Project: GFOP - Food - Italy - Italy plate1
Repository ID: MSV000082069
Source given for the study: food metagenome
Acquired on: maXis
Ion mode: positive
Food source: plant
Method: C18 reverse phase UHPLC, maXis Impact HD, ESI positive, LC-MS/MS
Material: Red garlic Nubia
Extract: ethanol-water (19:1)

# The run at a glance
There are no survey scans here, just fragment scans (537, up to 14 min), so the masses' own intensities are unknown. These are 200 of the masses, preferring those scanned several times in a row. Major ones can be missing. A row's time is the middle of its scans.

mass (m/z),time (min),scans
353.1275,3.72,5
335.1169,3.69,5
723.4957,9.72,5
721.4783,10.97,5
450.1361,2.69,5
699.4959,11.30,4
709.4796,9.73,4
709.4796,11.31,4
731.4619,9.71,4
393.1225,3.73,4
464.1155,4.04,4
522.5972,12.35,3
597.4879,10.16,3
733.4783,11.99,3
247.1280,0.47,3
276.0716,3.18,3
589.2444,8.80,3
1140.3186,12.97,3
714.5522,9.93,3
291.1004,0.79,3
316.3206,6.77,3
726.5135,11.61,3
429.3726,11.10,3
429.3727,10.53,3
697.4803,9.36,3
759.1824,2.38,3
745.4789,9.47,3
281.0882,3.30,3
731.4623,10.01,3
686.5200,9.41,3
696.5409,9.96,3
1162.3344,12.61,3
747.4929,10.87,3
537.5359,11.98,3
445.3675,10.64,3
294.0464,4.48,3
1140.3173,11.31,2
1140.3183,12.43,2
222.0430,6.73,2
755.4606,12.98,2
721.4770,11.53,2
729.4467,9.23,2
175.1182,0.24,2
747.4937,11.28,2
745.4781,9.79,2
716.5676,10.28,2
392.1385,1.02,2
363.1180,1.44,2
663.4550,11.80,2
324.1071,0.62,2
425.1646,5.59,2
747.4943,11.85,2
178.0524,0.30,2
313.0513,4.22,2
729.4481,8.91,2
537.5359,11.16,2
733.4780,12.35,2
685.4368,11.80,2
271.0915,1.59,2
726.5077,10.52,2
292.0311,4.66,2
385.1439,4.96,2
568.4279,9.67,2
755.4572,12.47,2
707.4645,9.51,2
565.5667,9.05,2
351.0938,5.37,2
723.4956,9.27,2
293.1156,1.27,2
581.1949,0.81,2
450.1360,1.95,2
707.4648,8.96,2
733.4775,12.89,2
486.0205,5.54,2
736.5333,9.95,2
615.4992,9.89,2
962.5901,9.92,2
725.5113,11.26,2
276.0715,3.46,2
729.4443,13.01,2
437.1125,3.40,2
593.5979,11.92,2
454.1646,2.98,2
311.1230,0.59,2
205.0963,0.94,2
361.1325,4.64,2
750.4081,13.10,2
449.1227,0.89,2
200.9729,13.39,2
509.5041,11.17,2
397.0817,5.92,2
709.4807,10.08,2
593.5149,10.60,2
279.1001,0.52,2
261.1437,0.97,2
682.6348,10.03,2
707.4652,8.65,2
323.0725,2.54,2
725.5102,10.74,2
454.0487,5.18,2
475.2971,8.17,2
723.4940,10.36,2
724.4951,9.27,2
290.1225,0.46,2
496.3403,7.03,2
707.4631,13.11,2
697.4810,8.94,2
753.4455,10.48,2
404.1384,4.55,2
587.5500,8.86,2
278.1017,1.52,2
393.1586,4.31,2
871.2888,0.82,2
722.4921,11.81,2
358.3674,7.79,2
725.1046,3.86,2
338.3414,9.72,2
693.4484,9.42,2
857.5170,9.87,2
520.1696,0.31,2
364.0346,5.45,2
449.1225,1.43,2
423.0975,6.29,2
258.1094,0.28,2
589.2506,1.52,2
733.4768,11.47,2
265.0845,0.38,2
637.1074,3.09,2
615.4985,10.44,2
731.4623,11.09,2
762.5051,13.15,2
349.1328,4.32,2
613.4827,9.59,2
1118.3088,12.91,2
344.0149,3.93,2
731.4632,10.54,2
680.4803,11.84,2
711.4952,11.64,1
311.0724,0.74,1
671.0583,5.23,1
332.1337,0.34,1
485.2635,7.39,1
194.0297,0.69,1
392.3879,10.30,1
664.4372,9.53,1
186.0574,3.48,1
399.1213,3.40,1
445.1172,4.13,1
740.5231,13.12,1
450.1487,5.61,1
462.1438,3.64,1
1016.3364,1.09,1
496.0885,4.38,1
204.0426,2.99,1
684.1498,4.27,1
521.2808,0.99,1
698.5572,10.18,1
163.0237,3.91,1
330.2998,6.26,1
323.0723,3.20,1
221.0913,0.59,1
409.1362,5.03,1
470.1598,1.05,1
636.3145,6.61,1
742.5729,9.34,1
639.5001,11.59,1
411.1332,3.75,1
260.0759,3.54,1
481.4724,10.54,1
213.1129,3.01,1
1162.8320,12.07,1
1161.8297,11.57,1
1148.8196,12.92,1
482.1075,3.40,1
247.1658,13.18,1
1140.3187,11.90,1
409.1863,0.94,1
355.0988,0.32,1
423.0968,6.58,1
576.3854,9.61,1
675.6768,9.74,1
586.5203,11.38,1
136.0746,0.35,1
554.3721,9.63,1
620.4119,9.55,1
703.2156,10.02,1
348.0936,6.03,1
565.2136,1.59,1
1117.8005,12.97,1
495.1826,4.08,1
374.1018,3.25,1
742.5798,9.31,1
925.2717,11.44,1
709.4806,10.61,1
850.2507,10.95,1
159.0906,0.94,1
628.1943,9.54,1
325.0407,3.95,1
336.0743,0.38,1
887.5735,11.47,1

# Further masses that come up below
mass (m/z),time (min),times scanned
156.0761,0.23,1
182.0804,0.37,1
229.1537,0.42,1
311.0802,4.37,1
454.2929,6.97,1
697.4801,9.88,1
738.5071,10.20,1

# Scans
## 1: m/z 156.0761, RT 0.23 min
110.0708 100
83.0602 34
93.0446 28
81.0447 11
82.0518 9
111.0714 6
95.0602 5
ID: [M+H]+ of histidine (C6H9N3O2); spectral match. NC(Cc1cnc[nH]1)C(=O)O. Belongs to Organic acids and derivatives > Carboxylic acids and derivatives.
Peaks: 81.0447 C4H5N2+ from *Cc1cnc[nH]1; 83.0602 C4H7N2+ from *Cc1cnc[nH]1; 93.0446 C5H5N2+ (CH5NO2 lost); 95.0602 C5H7N2+ (CH3NO2 lost); 110.0708 C5H8N3+ histidine immonium

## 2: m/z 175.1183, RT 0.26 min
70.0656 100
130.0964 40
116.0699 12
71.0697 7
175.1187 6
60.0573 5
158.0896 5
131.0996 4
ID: Neutral formula C6H14N4O2 ([M+H]+); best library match Arginine, SMILES C(N)(CCCNC(=N)N)C(=O)O. A positional isomer or stereoisomer could give the same spectrum. (Organic acids and derivatives > Carboxylic acids and derivatives).
Peaks: 70.0656 C4H8N+ (C2H7N3O2 lost); 116.0699 C5H10NO2+ from *CCCC(N)C(=O)O; 130.0964 C5H12N3O+ (CH3NO lost); 175.1187 C6H15N4O2+ precursor

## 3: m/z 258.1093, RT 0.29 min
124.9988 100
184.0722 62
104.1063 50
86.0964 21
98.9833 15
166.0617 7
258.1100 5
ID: Neutral formula C8H20NO6P ([M+H]+); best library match Glycero-3-phosphocholine, SMILES C[N+](C)(C)CCOP(=O)([O-])OCC(O)CO. Isomers are not excluded. (Lipids and lipid-like molecules > Glycerophospholipids).
Peaks: 86.0964 C5H12N+ (C3H9O6P lost); 98.9833 H4O4P+ (C8H17NO2 lost); 104.1063 C5H14NO+ choline; 124.9988 C2H6O4P+ (C6H15NO2 lost); 166.0617 C5H13NO3P+ from *P(=O)([O-])OCC[N+](C)(C)C; 184.0722 C5H15NO4P+ phosphocholine head group; 258.1100 C8H21NO6P+ precursor

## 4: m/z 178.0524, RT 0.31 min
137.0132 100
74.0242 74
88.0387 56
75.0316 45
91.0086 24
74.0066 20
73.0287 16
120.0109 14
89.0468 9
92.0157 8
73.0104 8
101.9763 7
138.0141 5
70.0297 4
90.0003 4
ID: [M+H]+ of C6H11NO3S. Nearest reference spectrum 2-amino-3-prop-2-enylsulfinylpropanoic acid, C=CCS(=O)CC(N)C(=O)O; the fit is partial, so an isomer is as likely. (Organic acids and derivatives / Carboxylic acids and derivatives).
Peaks: 73.0104 C3H5S+ (C3H7NO3 lost); 73.0287 C3H5O2+ (C3H7NOS lost); 74.0242 C2H4NO2+ (C4H8OS lost); 88.0387 C3H6NO2+ (C3H6OS lost); 90.0003 C2H4NOS+ (C4H8O2 lost); 92.0157 C2H6NOS+ (C4H6O2 lost); 120.0109 C3H6NO2S+ (C3H6O lost)

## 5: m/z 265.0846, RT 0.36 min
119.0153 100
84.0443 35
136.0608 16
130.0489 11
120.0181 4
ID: Likely Glutamyl-S-methylcysteine, CSCC(NC(=O)CCC(N)C(=O)O)C(=O)O (C9H16N2O5S, [M+H]+). Likely class: Carboxylic acids and derivatives.
Ranked candidates for C9H16N2O5S [M+H]+: Glutamyl-S-methylcysteine, CSCC(NC(=O)CCC(N)C(=O)O)C(=O)O 0.71; something else 0.29
Peaks: 84.0443 C4H6NO+ (C5H11NO4S lost); 119.0153 C4H7O2S+ from *C(CSC)C(=O)O; 130.0489 C5H8NO3+ from *C(=O)CCC(N)C(=O)O; 136.0608 C4H10NO4+ (C5H7NOS lost)

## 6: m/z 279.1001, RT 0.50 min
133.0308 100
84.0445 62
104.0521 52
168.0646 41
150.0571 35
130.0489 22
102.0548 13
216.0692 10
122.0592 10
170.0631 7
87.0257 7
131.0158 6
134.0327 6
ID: Tentative: gamma-Glutamylmethionine (C10H18N2O5S, [M+H]+), OC(=O)C(N)CCC(O)=NC(CCSC)C(=O)O, or a close isomer. Belongs to Organic acids and derivatives / Carboxylic acids and derivatives.
Peaks: 84.0445 C4H6NO+ (C6H13NO4S lost); 87.0257 C4H7S+ (C6H12N2O5 lost); 102.0548 C4H8NO2+ (C6H11NO3S lost); 104.0521 C4H10NS+ (C6H9NO5 lost); 122.0592 C7H8NO+; 130.0489 C5H8NO3+ (C5H11NO2S lost); 131.0158 C5H7O2S+ (C5H12N2O3 lost); 133.0308 C5H9O2S+ (C5H10N2O3 lost); 150.0571 C5H12NO2S+ (C5H7NO3 lost); 168.0646 C8H10NO3+; 170.0631 C8H12NOS+ (C2H7NO4 lost)

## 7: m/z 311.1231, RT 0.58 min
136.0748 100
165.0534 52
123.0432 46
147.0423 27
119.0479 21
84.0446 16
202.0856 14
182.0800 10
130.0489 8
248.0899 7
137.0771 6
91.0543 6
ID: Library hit: Glutamyltyrosine; C14H18N2O6; [M+H]+; c1(CC(NC(=O)CCC(N)C(=O)O)C(=O)O)ccc(O)cc1. Class: Organic acids and derivatives > Carboxylic acids and derivatives.
Peaks: 84.0446 C4H6NO+; 91.0543 C7H7+ benzyl/tropylium; 119.0479 C8H7O+ (C6H12N2O5 lost); 123.0432 C7H7O2+ (C7H12N2O4 lost); 130.0489 C5H8NO3+ from *C(=O)CCC(N)C(=O)O; 136.0748 C8H10NO+ tyrosine immonium; 165.0534 C9H9O3+ from *C(Cc1ccc(O)cc1)C(=O)O; 182.0800 C9H12NO3+ from *NC(Cc1ccc(O)cc1)C(=O)O; 202.0856 C12H12NO2+ (C2H7NO4 lost); 248.0899 C13H14NO4+ (CH5NO2 lost)

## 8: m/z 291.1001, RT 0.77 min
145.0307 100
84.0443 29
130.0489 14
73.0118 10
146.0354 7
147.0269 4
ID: [M+H]+ of Glutamyl-S-allylcysteine (C11H18N2O5S); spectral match. C=CCSCC(NC(=O)CCC(N)C(=O)O)C(=O)O. (Organic acids and derivatives / Carboxylic acids and derivatives).
Peaks: 84.0443 C4H6NO+; 130.0489 C5H8NO3+ from *C(=O)CCC(N)C(=O)O; 145.0307 C6H9O2S+ from *C(CSCC=C)C(=O)O

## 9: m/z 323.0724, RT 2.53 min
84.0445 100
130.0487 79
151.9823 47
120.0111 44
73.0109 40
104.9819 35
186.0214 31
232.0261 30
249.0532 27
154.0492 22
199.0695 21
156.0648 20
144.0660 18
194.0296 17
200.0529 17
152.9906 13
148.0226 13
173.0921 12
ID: Tentatively gamma-glutamyl-S-allylmercaptocysteine, C=CCSSCC(NC(=O)CCC(N)C(=O)O)C(=O)O (C11H18N2O5S2, [M+H]+). Likely class: Carboxylic acids and derivatives.
Ranked candidates for C11H18N2O5S2 [M+H]+: gamma-glutamyl-S-allylmercaptocysteine, C=CCSSCC(NC(=O)CCC(N)C(=O)O)C(=O)O 0.68; something else 0.32
Peaks: 73.0109 C3H5S+; 84.0445 C4H6NO+; 120.0111 C3H6NO2S+; 130.0487 C5H8NO3+ (C6H11NO2S2 lost); 148.0226 C4H6NO5+ (C7H13NS2 lost); 151.9823 C3H6NO2S2+ (C8H13NO3 lost); 154.0492 C7H8NO3+ (C4H11NO2S2 lost); 156.0648 C7H10NO3+ (C4H9NO2S2 lost); 173.0921 C7H13N2O3+ (C4H6O2S2 lost); 186.0214 C7H8NO3S+ (C4H11NO2S lost); 194.0296 C6H12NO2S2+ (C5H7NO3 lost); 199.0695 C8H11N2O4+ (C3H8OS2 lost); 232.0261 C8H10NO5S+ (C3H9NS lost); 249.0532 C8H13N2O5S+ (C3H6S lost)

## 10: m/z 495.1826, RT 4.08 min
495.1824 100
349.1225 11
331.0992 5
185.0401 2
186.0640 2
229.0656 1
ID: Tentatively Eugenol rutinoside, C=CCc1ccc(OC2OC(COC3OC(C)C(O)C(O)C3O)C(O)C(O)C2O)c(OC)c1 or a related isomer (C22H32O11, [M+Na]+).
Ranked candidates for C22H32O11 [M+Na]+: Eugenol rutinoside, C=CCc1ccc(OC2OC(COC3OC(C)C(O)C(O)C3O)C(O)C(O)C2O)c(OC)c1 0.17; something else 0.83
Peaks: 185.0401 C6H10NaO5+; 186.0640 C10H11NaO2+•; 349.1225 C16H22NaO7+ (C6H10O4 lost); 495.1824 C22H32NaO11+ precursor

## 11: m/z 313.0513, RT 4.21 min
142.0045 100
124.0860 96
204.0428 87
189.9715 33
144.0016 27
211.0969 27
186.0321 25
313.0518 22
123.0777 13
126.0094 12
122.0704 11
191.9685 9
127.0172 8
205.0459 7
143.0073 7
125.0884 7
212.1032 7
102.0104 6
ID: Tentatively Cc1cc(C)nc(NS(=O)(=O)c2ccc(N)c(Cl)c2)n1 (C12H13ClN4O2S, [M+H]+). Likely class: Benzene and substituted derivatives.
Ranked candidates for C12H13ClN4O2S [M+H]+: Cc1cc(C)nc(NS(=O)(=O)c2ccc(N)c(Cl)c2)n1 0.65; Cc1cc(C)nc(NS(=O)(=O)c2ccc(N)cc2Cl)n1 0.05; something else 0.30
Peaks: 102.0104 C4H5ClN+; 122.0704 C6H8N3+ (C6H6ClNO2S lost); 123.0777 C6H9N3+•; 124.0860 C6H10N3+ (C6H4ClNO2S lost); 126.0094 C6H5ClN+ (C6H9N3O2S lost); 142.0045 C6H5ClNO+ (C6H9N3OS lost); 186.0321 C6H8N3O2S+ (C6H6ClN lost); 189.9715 C6H5ClNO2S+ (C6H9N3 lost); 204.0428 C11H9ClN2+•; 211.0969 C12H11N4+; 313.0518 C12H14ClN4O2S+ precursor

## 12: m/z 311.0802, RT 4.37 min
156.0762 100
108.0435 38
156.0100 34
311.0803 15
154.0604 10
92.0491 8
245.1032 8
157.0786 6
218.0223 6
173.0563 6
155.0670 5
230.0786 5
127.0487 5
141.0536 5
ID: Likely Sulfadimethoxine, COc1cc(NS(=O)(=O)c2ccc(N)cc2)nc(OC)n1 (C12H14N4O4S, [M+H]+). Likely class: Benzene and substituted derivatives.
Ranked candidates for C12H14N4O4S [M+H]+: Sulfadimethoxine, COc1cc(NS(=O)(=O)c2ccc(N)cc2)nc(OC)n1 0.79; sulphamoprine, COc1cc(OC)nc(NS(=O)(=O)c2ccc(N)cc2)n1 0.09; Sulfadoxine, COc1ncnc(NS(=O)(=O)c2ccc(N)cc2)c1OC 0.05; something else 0.07
Peaks: 92.0491 C6H6N+ from *c1ccc(N)cc1; 108.0435 C6H6NO+; 127.0487 C5H7N2O2+ (C7H8N2O2S lost); 141.0536 C7H9O3+ (C5H6N4OS lost); 154.0604 C6H8N3O2+ from *Nc1cc(OC)nc(OC)n1; 156.0100 C6H6NO2S+ from *S(=O)(=O)c1ccc(N)cc1; 156.0762 C6H10N3O2+ from *Nc1cc(OC)nc(OC)n1; 218.0223 C6H8N3O4S+ from *S(=O)(=O)Nc1cc(OC)nc(OC)n1; 245.1032 C12H13N4O2+ (H2O2S lost); 311.0803 C12H15N4O4S+ precursor

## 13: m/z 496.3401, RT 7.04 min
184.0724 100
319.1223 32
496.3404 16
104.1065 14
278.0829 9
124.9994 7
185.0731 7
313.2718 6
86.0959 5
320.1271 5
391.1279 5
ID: [M+H]+ of LPC 16:0, C24H50NO7P (rule-based lipid annotation). Branching and the place of the chain on the backbone are not determined.
Peaks: 86.0959 C5H12N+; 104.1065 C5H14NO+; 124.9994 C2H6O4P+; 184.0724 C5H15NO4P+; 313.2718 C19H37O3+ (C5H14NO4P lost); 496.3404 C24H51NO7P+ precursor

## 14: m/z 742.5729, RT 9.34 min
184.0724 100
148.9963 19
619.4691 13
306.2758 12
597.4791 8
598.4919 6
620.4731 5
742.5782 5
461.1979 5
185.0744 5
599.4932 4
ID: Lipid: PC O-34:3 (C42H80NO7P, [M+H]+). Only the total of carbons and double bonds is known.
Peaks: 184.0724 C5H15NO4P+; 598.4919 C35H69NO4P+ (C7H12O3 lost); 619.4691 C34H68O7P+ (C8H13N lost); 742.5782 C42H81NO7P+ precursor

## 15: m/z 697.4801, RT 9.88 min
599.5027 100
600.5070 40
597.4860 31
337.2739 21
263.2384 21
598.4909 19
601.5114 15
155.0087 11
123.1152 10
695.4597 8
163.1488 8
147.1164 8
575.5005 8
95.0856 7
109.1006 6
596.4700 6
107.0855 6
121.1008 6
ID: Tentatively the lipid PA 36:4 (C39H69O8P, [M+H]+).
Peaks: 95.0856 C7H11+; 107.0855 C8H11+; 109.1006 C8H13+; 121.1008 C9H13+; 123.1152 C9H15+; 147.1164 C11H15+; 155.0087 C3H8O5P+; 337.2739 C21H37O3+; 575.5005 C37H67O4+ (C2H3O4P lost); 597.4860 C39H65O4+; 598.4909 C39H66O4+•; 599.5027 C39H67O4+ (H3PO4 lost)

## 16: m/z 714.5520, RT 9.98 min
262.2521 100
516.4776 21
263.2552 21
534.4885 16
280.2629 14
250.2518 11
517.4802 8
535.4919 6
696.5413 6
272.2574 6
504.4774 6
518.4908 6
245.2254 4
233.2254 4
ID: Tentatively the lipid HexCer 34:2;O3 (C40H75NO9, [M+H]+).
Peaks: 233.2254 C17H29+; 245.2254 C18H29+; 250.2518 C17H32N+; 262.2521 C18H32N+; 272.2574 C16H34NO2+; 280.2629 C18H34NO+; 504.4774 C33H62NO2+; 516.4776 C34H62NO2+ (C6H14O7 lost); 518.4908 C34H64NO2+ (C6H12O7 lost); 534.4885 C34H64NO3+ (C6H12O6 lost); 696.5413 C40H74NO8+ (H2O lost)

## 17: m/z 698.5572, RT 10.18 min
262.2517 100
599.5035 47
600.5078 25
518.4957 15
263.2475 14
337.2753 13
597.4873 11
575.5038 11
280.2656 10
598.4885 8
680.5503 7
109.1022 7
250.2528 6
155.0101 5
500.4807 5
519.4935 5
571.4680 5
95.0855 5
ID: Tentatively the lipid HexCer 34:2;O2 (C40H75NO8, [M+H]+).
Peaks: 95.0855 C7H11+; 250.2528 C17H32N+; 262.2517 C18H32N+; 337.2753 C24H35N+•; 500.4807 C34H62NO+ (C6H14O7 lost); 571.4680 C37H63O4+; 575.5038 C37H67O4+ (C3H9NO4 lost); 597.4873 C39H65O4+; 599.5035 C39H67O4+; 600.5078 C39H68O4+•

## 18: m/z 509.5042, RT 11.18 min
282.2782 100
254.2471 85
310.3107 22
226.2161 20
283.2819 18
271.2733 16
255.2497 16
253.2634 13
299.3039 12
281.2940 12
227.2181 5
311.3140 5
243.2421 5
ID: Tentatively N-[2-(tetradecanoylamino)ethyl]hexadecanamide, CCCCCCCCCCCCCCCC(=O)NCCNC(=O)CCCCCCCCCCCCC or a related isomer (C32H64N2O2, [M+H]+). Likely class: Fatty Acyls.
Peaks: 226.2161 C14H28NO+; 243.2421 C14H31N2O+; 253.2634 C16H33N2+; 254.2471 C16H32NO+; 271.2733 C16H35N2O+; 281.2940 C18H37N2+; 282.2782 C18H36NO+; 299.3039 C18H39N2O+; 310.3107 C20H40NO+ (C12H25NO lost)

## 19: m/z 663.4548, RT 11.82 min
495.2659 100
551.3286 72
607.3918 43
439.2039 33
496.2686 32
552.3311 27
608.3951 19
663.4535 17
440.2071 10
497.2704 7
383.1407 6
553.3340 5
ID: Neutral formula C42H63O4P ([M+H]+); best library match Tris(2,4-di-tert-butylphenyl)phosphate, SMILES CC(C)(C)c1ccc(OP(=O)(Oc2ccc(C(C)(C)C)cc2C(C)(C)C)Oc2ccc(C(C)(C)C)cc2C(C)(C)C)c(C(C)(C)C)c1. Class: Organic phosphoric acids and derivatives.
Peaks: 383.1407 C22H24O4P+; 495.2659 C30H40O4P+ (C12H24 lost); 551.3286 C34H48O4P+ (C8H16 lost); 663.4535 C42H64O4P+ precursor

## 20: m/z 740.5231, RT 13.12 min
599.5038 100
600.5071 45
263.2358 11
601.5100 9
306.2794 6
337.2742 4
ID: Lipid: PE 36:4 (C41H74NO8P, [M+H]+).
Peaks: 263.2358 C18H31O+; 306.2794 C20H36NO+; 599.5038 C39H67O4+ (C2H8NO4P lost)

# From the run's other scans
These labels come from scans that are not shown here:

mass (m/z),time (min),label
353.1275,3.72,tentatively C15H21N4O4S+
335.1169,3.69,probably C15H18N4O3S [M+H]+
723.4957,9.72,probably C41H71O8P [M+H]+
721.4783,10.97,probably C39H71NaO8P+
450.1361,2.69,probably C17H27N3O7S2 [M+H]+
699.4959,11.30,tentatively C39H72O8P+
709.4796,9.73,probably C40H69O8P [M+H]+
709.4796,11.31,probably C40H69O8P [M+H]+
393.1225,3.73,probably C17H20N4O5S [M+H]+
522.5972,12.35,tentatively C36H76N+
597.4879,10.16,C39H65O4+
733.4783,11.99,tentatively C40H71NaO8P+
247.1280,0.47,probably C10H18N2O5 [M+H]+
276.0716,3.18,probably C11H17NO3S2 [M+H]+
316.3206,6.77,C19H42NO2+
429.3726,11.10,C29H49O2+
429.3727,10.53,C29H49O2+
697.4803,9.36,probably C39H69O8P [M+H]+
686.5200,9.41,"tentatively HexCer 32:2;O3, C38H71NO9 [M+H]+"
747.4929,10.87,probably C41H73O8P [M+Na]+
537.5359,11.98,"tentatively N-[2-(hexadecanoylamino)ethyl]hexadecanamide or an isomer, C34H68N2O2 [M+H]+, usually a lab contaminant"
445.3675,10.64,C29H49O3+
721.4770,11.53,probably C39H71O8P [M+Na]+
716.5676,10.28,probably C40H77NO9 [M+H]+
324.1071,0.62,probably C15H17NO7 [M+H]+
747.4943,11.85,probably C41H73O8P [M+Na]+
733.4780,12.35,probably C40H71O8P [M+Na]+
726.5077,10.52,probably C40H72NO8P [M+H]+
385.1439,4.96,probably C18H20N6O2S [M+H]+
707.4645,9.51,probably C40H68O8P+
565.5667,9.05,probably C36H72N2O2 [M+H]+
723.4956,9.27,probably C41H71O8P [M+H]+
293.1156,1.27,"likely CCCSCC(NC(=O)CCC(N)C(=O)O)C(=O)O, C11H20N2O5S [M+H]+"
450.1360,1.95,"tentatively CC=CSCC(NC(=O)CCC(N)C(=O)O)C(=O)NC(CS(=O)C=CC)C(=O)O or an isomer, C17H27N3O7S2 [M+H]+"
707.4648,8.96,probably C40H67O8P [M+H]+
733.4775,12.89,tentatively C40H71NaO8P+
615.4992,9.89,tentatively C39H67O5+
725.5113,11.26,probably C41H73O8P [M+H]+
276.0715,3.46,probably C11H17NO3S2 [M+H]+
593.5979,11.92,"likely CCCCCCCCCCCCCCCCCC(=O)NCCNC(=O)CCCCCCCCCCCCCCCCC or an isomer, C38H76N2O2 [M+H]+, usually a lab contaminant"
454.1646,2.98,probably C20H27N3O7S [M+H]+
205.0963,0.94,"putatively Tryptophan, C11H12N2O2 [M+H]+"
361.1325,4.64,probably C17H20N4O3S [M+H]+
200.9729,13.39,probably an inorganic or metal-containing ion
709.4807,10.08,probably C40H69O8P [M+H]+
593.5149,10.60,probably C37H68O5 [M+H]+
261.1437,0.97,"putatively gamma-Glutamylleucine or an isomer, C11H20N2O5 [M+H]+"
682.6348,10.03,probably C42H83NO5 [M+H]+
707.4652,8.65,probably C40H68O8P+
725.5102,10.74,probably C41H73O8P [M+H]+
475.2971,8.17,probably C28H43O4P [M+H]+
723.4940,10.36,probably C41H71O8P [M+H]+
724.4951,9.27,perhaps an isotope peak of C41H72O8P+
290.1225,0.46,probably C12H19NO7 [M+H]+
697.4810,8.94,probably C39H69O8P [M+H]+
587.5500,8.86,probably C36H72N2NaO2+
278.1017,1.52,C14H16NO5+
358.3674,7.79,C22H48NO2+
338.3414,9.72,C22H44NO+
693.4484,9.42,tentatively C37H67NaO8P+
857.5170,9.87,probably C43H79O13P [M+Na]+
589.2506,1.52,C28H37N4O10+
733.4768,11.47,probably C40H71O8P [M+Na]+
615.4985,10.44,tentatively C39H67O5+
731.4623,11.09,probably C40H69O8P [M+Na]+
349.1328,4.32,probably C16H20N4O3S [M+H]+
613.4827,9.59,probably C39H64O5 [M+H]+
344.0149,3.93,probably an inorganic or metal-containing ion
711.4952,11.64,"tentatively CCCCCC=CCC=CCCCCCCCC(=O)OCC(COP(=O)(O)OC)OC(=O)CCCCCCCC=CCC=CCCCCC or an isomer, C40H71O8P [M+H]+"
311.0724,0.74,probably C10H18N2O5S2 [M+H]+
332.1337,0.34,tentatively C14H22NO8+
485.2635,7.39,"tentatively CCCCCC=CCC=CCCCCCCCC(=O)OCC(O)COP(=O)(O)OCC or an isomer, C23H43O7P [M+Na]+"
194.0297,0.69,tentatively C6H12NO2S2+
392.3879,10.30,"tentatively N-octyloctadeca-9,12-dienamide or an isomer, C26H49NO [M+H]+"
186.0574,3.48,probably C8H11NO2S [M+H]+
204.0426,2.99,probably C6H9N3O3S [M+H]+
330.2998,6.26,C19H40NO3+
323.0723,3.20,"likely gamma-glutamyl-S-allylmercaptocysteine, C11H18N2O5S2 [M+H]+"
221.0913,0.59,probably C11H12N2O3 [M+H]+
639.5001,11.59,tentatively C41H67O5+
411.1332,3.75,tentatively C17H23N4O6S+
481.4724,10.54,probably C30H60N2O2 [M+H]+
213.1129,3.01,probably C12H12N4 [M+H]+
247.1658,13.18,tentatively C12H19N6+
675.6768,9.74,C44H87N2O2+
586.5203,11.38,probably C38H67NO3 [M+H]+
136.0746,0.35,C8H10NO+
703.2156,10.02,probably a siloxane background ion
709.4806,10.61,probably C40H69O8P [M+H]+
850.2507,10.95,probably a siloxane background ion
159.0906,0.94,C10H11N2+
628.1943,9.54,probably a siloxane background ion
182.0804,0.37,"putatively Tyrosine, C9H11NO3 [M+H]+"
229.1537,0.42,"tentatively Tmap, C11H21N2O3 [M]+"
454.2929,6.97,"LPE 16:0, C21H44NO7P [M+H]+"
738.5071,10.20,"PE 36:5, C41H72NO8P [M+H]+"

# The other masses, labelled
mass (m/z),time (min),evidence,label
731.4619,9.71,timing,probably [M+Na]+ of the molecule that gives 709.4796 (C40H69O8P)
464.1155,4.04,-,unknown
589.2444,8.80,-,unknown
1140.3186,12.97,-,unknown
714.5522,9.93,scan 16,"tentatively HexCer 34:2;O3, C40H75NO9 [M+H]+"
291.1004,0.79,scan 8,"putatively Glutamyl-S-allylcysteine, C11H18N2O5S [M+H]+"
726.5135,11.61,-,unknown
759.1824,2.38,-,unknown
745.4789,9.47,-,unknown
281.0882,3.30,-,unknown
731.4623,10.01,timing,probably [M+Na]+ of the molecule that gives 709.4807 (C40H69O8P)
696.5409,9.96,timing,probably [M+H-H2O]+ of the molecule that gives 714.5522 (tentatively HexCer 34:2;O3)
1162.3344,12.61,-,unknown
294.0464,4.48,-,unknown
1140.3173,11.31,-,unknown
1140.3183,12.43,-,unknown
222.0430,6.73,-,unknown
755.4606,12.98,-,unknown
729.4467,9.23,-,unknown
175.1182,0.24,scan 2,"putatively Arginine, C6H14N4O2 [M+H]+"
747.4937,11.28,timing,probably [M+Na]+ of the molecule that gives 725.5113 (C41H73O8P)
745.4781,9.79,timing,probably [M+Na]+ of the molecule that gives 723.4957 (C41H71O8P)
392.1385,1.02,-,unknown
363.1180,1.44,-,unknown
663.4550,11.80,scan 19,"putatively Tris(2,4-di-tert-butylphenyl)phosphate, C42H63O4P [M+H]+, usually a lab contaminant"
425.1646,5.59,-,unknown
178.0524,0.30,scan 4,"tentatively 2-amino-3-prop-2-enylsulfinylpropanoic acid or an isomer, C6H11NO3S [M+H]+"
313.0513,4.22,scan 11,"tentatively Cc1cc(C)nc(NS(=O)(=O)c2ccc(N)c(Cl)c2)n1, C12H13ClN4O2S [M+H]+, often an added standard"
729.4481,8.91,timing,probably [M+Na]+ of the molecule that gives 707.4648 (C40H67O8P)
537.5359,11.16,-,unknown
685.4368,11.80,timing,"probably [M+Na]+ of the molecule that gives 663.4550 (putatively Tris(2,4-di-tert-butylphenyl)phosphate), usually a lab contaminant"
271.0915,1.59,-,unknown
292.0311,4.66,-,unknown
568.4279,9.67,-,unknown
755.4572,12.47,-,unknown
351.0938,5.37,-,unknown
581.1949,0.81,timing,probably [2M+H]+ of the molecule that gives 291.1004 (putatively Glutamyl-S-allylcysteine)
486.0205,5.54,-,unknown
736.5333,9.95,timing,probably [M+Na]+ of the molecule that gives 714.5522 (tentatively HexCer 34:2;O3)
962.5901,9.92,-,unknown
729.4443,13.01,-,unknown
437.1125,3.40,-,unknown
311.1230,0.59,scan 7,"putatively Glutamyltyrosine, C14H18N2O6 [M+H]+"
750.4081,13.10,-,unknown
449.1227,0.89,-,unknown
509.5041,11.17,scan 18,"tentatively N-[2-(tetradecanoylamino)ethyl]hexadecanamide or an isomer, C32H64N2O2 [M+H]+, usually a lab contaminant"
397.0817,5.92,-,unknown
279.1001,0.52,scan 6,"tentatively gamma-Glutamylmethionine or an isomer, C10H18N2O5S [M+H]+"
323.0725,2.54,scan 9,"tentatively gamma-glutamyl-S-allylmercaptocysteine, C11H18N2O5S2 [M+H]+"
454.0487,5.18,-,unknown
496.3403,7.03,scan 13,"LPC 16:0, C24H50NO7P [M+H]+"
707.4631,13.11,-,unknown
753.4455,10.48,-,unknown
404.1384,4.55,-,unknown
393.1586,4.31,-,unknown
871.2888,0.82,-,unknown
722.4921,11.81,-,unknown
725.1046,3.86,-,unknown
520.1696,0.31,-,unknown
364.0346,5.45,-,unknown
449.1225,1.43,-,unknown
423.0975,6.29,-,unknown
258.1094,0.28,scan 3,"putatively Glycero-3-phosphocholine, C8H20NO6P [M+H]+"
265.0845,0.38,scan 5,"likely Glutamyl-S-methylcysteine, C9H16N2O5S [M+H]+"
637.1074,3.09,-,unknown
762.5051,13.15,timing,probably [M+Na]+ of the molecule that gives 740.5231 (PE 36:4)
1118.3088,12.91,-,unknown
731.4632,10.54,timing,probably [M+Na]+ of the molecule that gives 709.4806 (C40H69O8P)
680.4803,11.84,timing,"probably [M+NH4]+ of the molecule that gives 663.4550 (putatively Tris(2,4-di-tert-butylphenyl)phosphate), usually a lab contaminant"
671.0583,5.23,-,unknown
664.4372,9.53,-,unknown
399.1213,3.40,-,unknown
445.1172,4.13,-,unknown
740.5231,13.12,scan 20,"PE 36:4, C41H74NO8P [M+H]+"
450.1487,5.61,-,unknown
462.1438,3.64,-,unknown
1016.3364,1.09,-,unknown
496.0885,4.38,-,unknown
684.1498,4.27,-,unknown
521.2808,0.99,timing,probably [2M+H]+ of the molecule that gives 261.1437 (putatively gamma-Glutamylleucine or an isomer)
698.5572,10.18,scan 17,"tentatively HexCer 34:2;O2, C40H75NO8 [M+H]+"
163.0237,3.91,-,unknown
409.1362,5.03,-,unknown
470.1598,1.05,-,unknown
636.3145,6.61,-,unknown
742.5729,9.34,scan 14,"PC O-34:3, C42H80NO7P [M+H]+"
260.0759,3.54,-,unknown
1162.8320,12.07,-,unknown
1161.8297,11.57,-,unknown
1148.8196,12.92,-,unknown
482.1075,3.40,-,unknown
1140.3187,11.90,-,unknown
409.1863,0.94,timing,probably [2M+H]+ of the molecule that gives 205.0963 (putatively Tryptophan)
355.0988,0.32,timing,probably [2M+H]+ of the molecule that gives 178.0524 (tentatively 2-amino-3-prop-2-enylsulfinylpropanoic acid or an isomer)
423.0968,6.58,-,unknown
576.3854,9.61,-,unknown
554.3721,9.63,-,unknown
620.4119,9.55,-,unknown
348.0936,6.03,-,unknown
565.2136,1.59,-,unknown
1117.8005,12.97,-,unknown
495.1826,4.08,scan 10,"tentatively Eugenol rutinoside or an isomer, C22H32O11 [M+Na]+"
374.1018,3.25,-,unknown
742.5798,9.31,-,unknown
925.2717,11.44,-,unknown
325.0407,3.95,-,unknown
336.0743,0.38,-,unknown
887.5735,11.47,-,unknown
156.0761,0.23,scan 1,"putatively histidine, C6H9N3O2 [M+H]+"
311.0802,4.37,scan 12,"likely Sulfadimethoxine, C12H14N4O4S [M+H]+, often an added standard"
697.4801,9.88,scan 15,"tentatively PA 36:4, C39H69O8P [M+H]+"

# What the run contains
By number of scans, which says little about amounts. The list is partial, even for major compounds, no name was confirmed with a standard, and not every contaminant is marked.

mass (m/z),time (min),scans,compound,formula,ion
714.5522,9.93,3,tentatively HexCer 34:2;O3,C40H75NO9,[M+H]+
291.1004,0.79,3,putatively Glutamyl-S-allylcysteine,C11H18N2O5S,[M+H]+
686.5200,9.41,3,tentatively HexCer 32:2;O3,C38H71NO9,[M+H]+
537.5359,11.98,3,"tentatively N-[2-(hexadecanoylamino)ethyl]hexadecanamide or an isomer, usually a lab contaminant",C34H68N2O2,[M+H]+
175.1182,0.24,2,putatively Arginine,C6H14N4O2,[M+H]+
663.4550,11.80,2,"putatively Tris(2,4-di-tert-butylphenyl)phosphate, usually a lab contaminant",C42H63O4P,[M+H]+
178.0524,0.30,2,tentatively 2-amino-3-prop-2-enylsulfinylpropanoic acid or an isomer,C6H11NO3S,[M+H]+
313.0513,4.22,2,"tentatively Cc1cc(C)nc(NS(=O)(=O)c2ccc(N)c(Cl)c2)n1, often an added standard",C12H13ClN4O2S,[M+H]+
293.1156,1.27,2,likely CCCSCC(NC(=O)CCC(N)C(=O)O)C(=O)O,C11H20N2O5S,[M+H]+
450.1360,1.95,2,tentatively CC=CSCC(NC(=O)CCC(N)C(=O)O)C(=O)NC(CS(=O)C=CC)C(=O)O or an isomer,C17H27N3O7S2,[M+H]+
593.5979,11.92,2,"likely CCCCCCCCCCCCCCCCCC(=O)NCCNC(=O)CCCCCCCCCCCCCCCCC or an isomer, usually a lab contaminant",C38H76N2O2,[M+H]+
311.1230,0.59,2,putatively Glutamyltyrosine,C14H18N2O6,[M+H]+
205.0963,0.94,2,putatively Tryptophan,C11H12N2O2,[M+H]+
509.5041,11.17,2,"tentatively N-[2-(tetradecanoylamino)ethyl]hexadecanamide or an isomer, usually a lab contaminant",C32H64N2O2,[M+H]+
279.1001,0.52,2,tentatively gamma-Glutamylmethionine or an isomer,C10H18N2O5S,[M+H]+
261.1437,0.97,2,putatively gamma-Glutamylleucine or an isomer,C11H20N2O5,[M+H]+
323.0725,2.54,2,tentatively gamma-glutamyl-S-allylmercaptocysteine,C11H18N2O5S2,[M+H]+
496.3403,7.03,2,LPC 16:0,C24H50NO7P,[M+H]+
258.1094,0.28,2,putatively Glycero-3-phosphocholine,C8H20NO6P,[M+H]+
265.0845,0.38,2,likely Glutamyl-S-methylcysteine,C9H16N2O5S,[M+H]+
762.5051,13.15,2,PE 36:4,C41H74NO8P,probably [M+Na]+
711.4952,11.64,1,tentatively CCCCCC=CCC=CCCCCCCCC(=O)OCC(COP(=O)(O)OC)OC(=O)CCCCCCCC=CCC=CCCCCC or an isomer,C40H71O8P,[M+H]+
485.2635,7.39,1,tentatively CCCCCC=CCC=CCCCCCCCC(=O)OCC(O)COP(=O)(O)OCC or an isomer,C23H43O7P,[M+Na]+
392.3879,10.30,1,"tentatively N-octyloctadeca-9,12-dienamide or an isomer",C26H49NO,[M+H]+
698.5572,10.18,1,tentatively HexCer 34:2;O2,C40H75NO8,[M+H]+
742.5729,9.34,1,PC O-34:3,C42H80NO7P,[M+H]+
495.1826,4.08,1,tentatively Eugenol rutinoside or an isomer,C22H32O11,[M+Na]+
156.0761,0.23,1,putatively histidine,C6H9N3O2,[M+H]+
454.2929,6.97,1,LPE 16:0,C21H44NO7P,[M+H]+
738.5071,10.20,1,PE 36:5,C41H72NO8P,[M+H]+
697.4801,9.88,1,tentatively PA 36:4,C39H69O8P,[M+H]+
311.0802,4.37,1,"likely Sulfadimethoxine, often an added standard",C12H14N4O4S,[M+H]+
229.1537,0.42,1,tentatively Tmap,C11H21N2O3,[M]+
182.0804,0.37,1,putatively Tyrosine,C9H11NO3,[M+H]+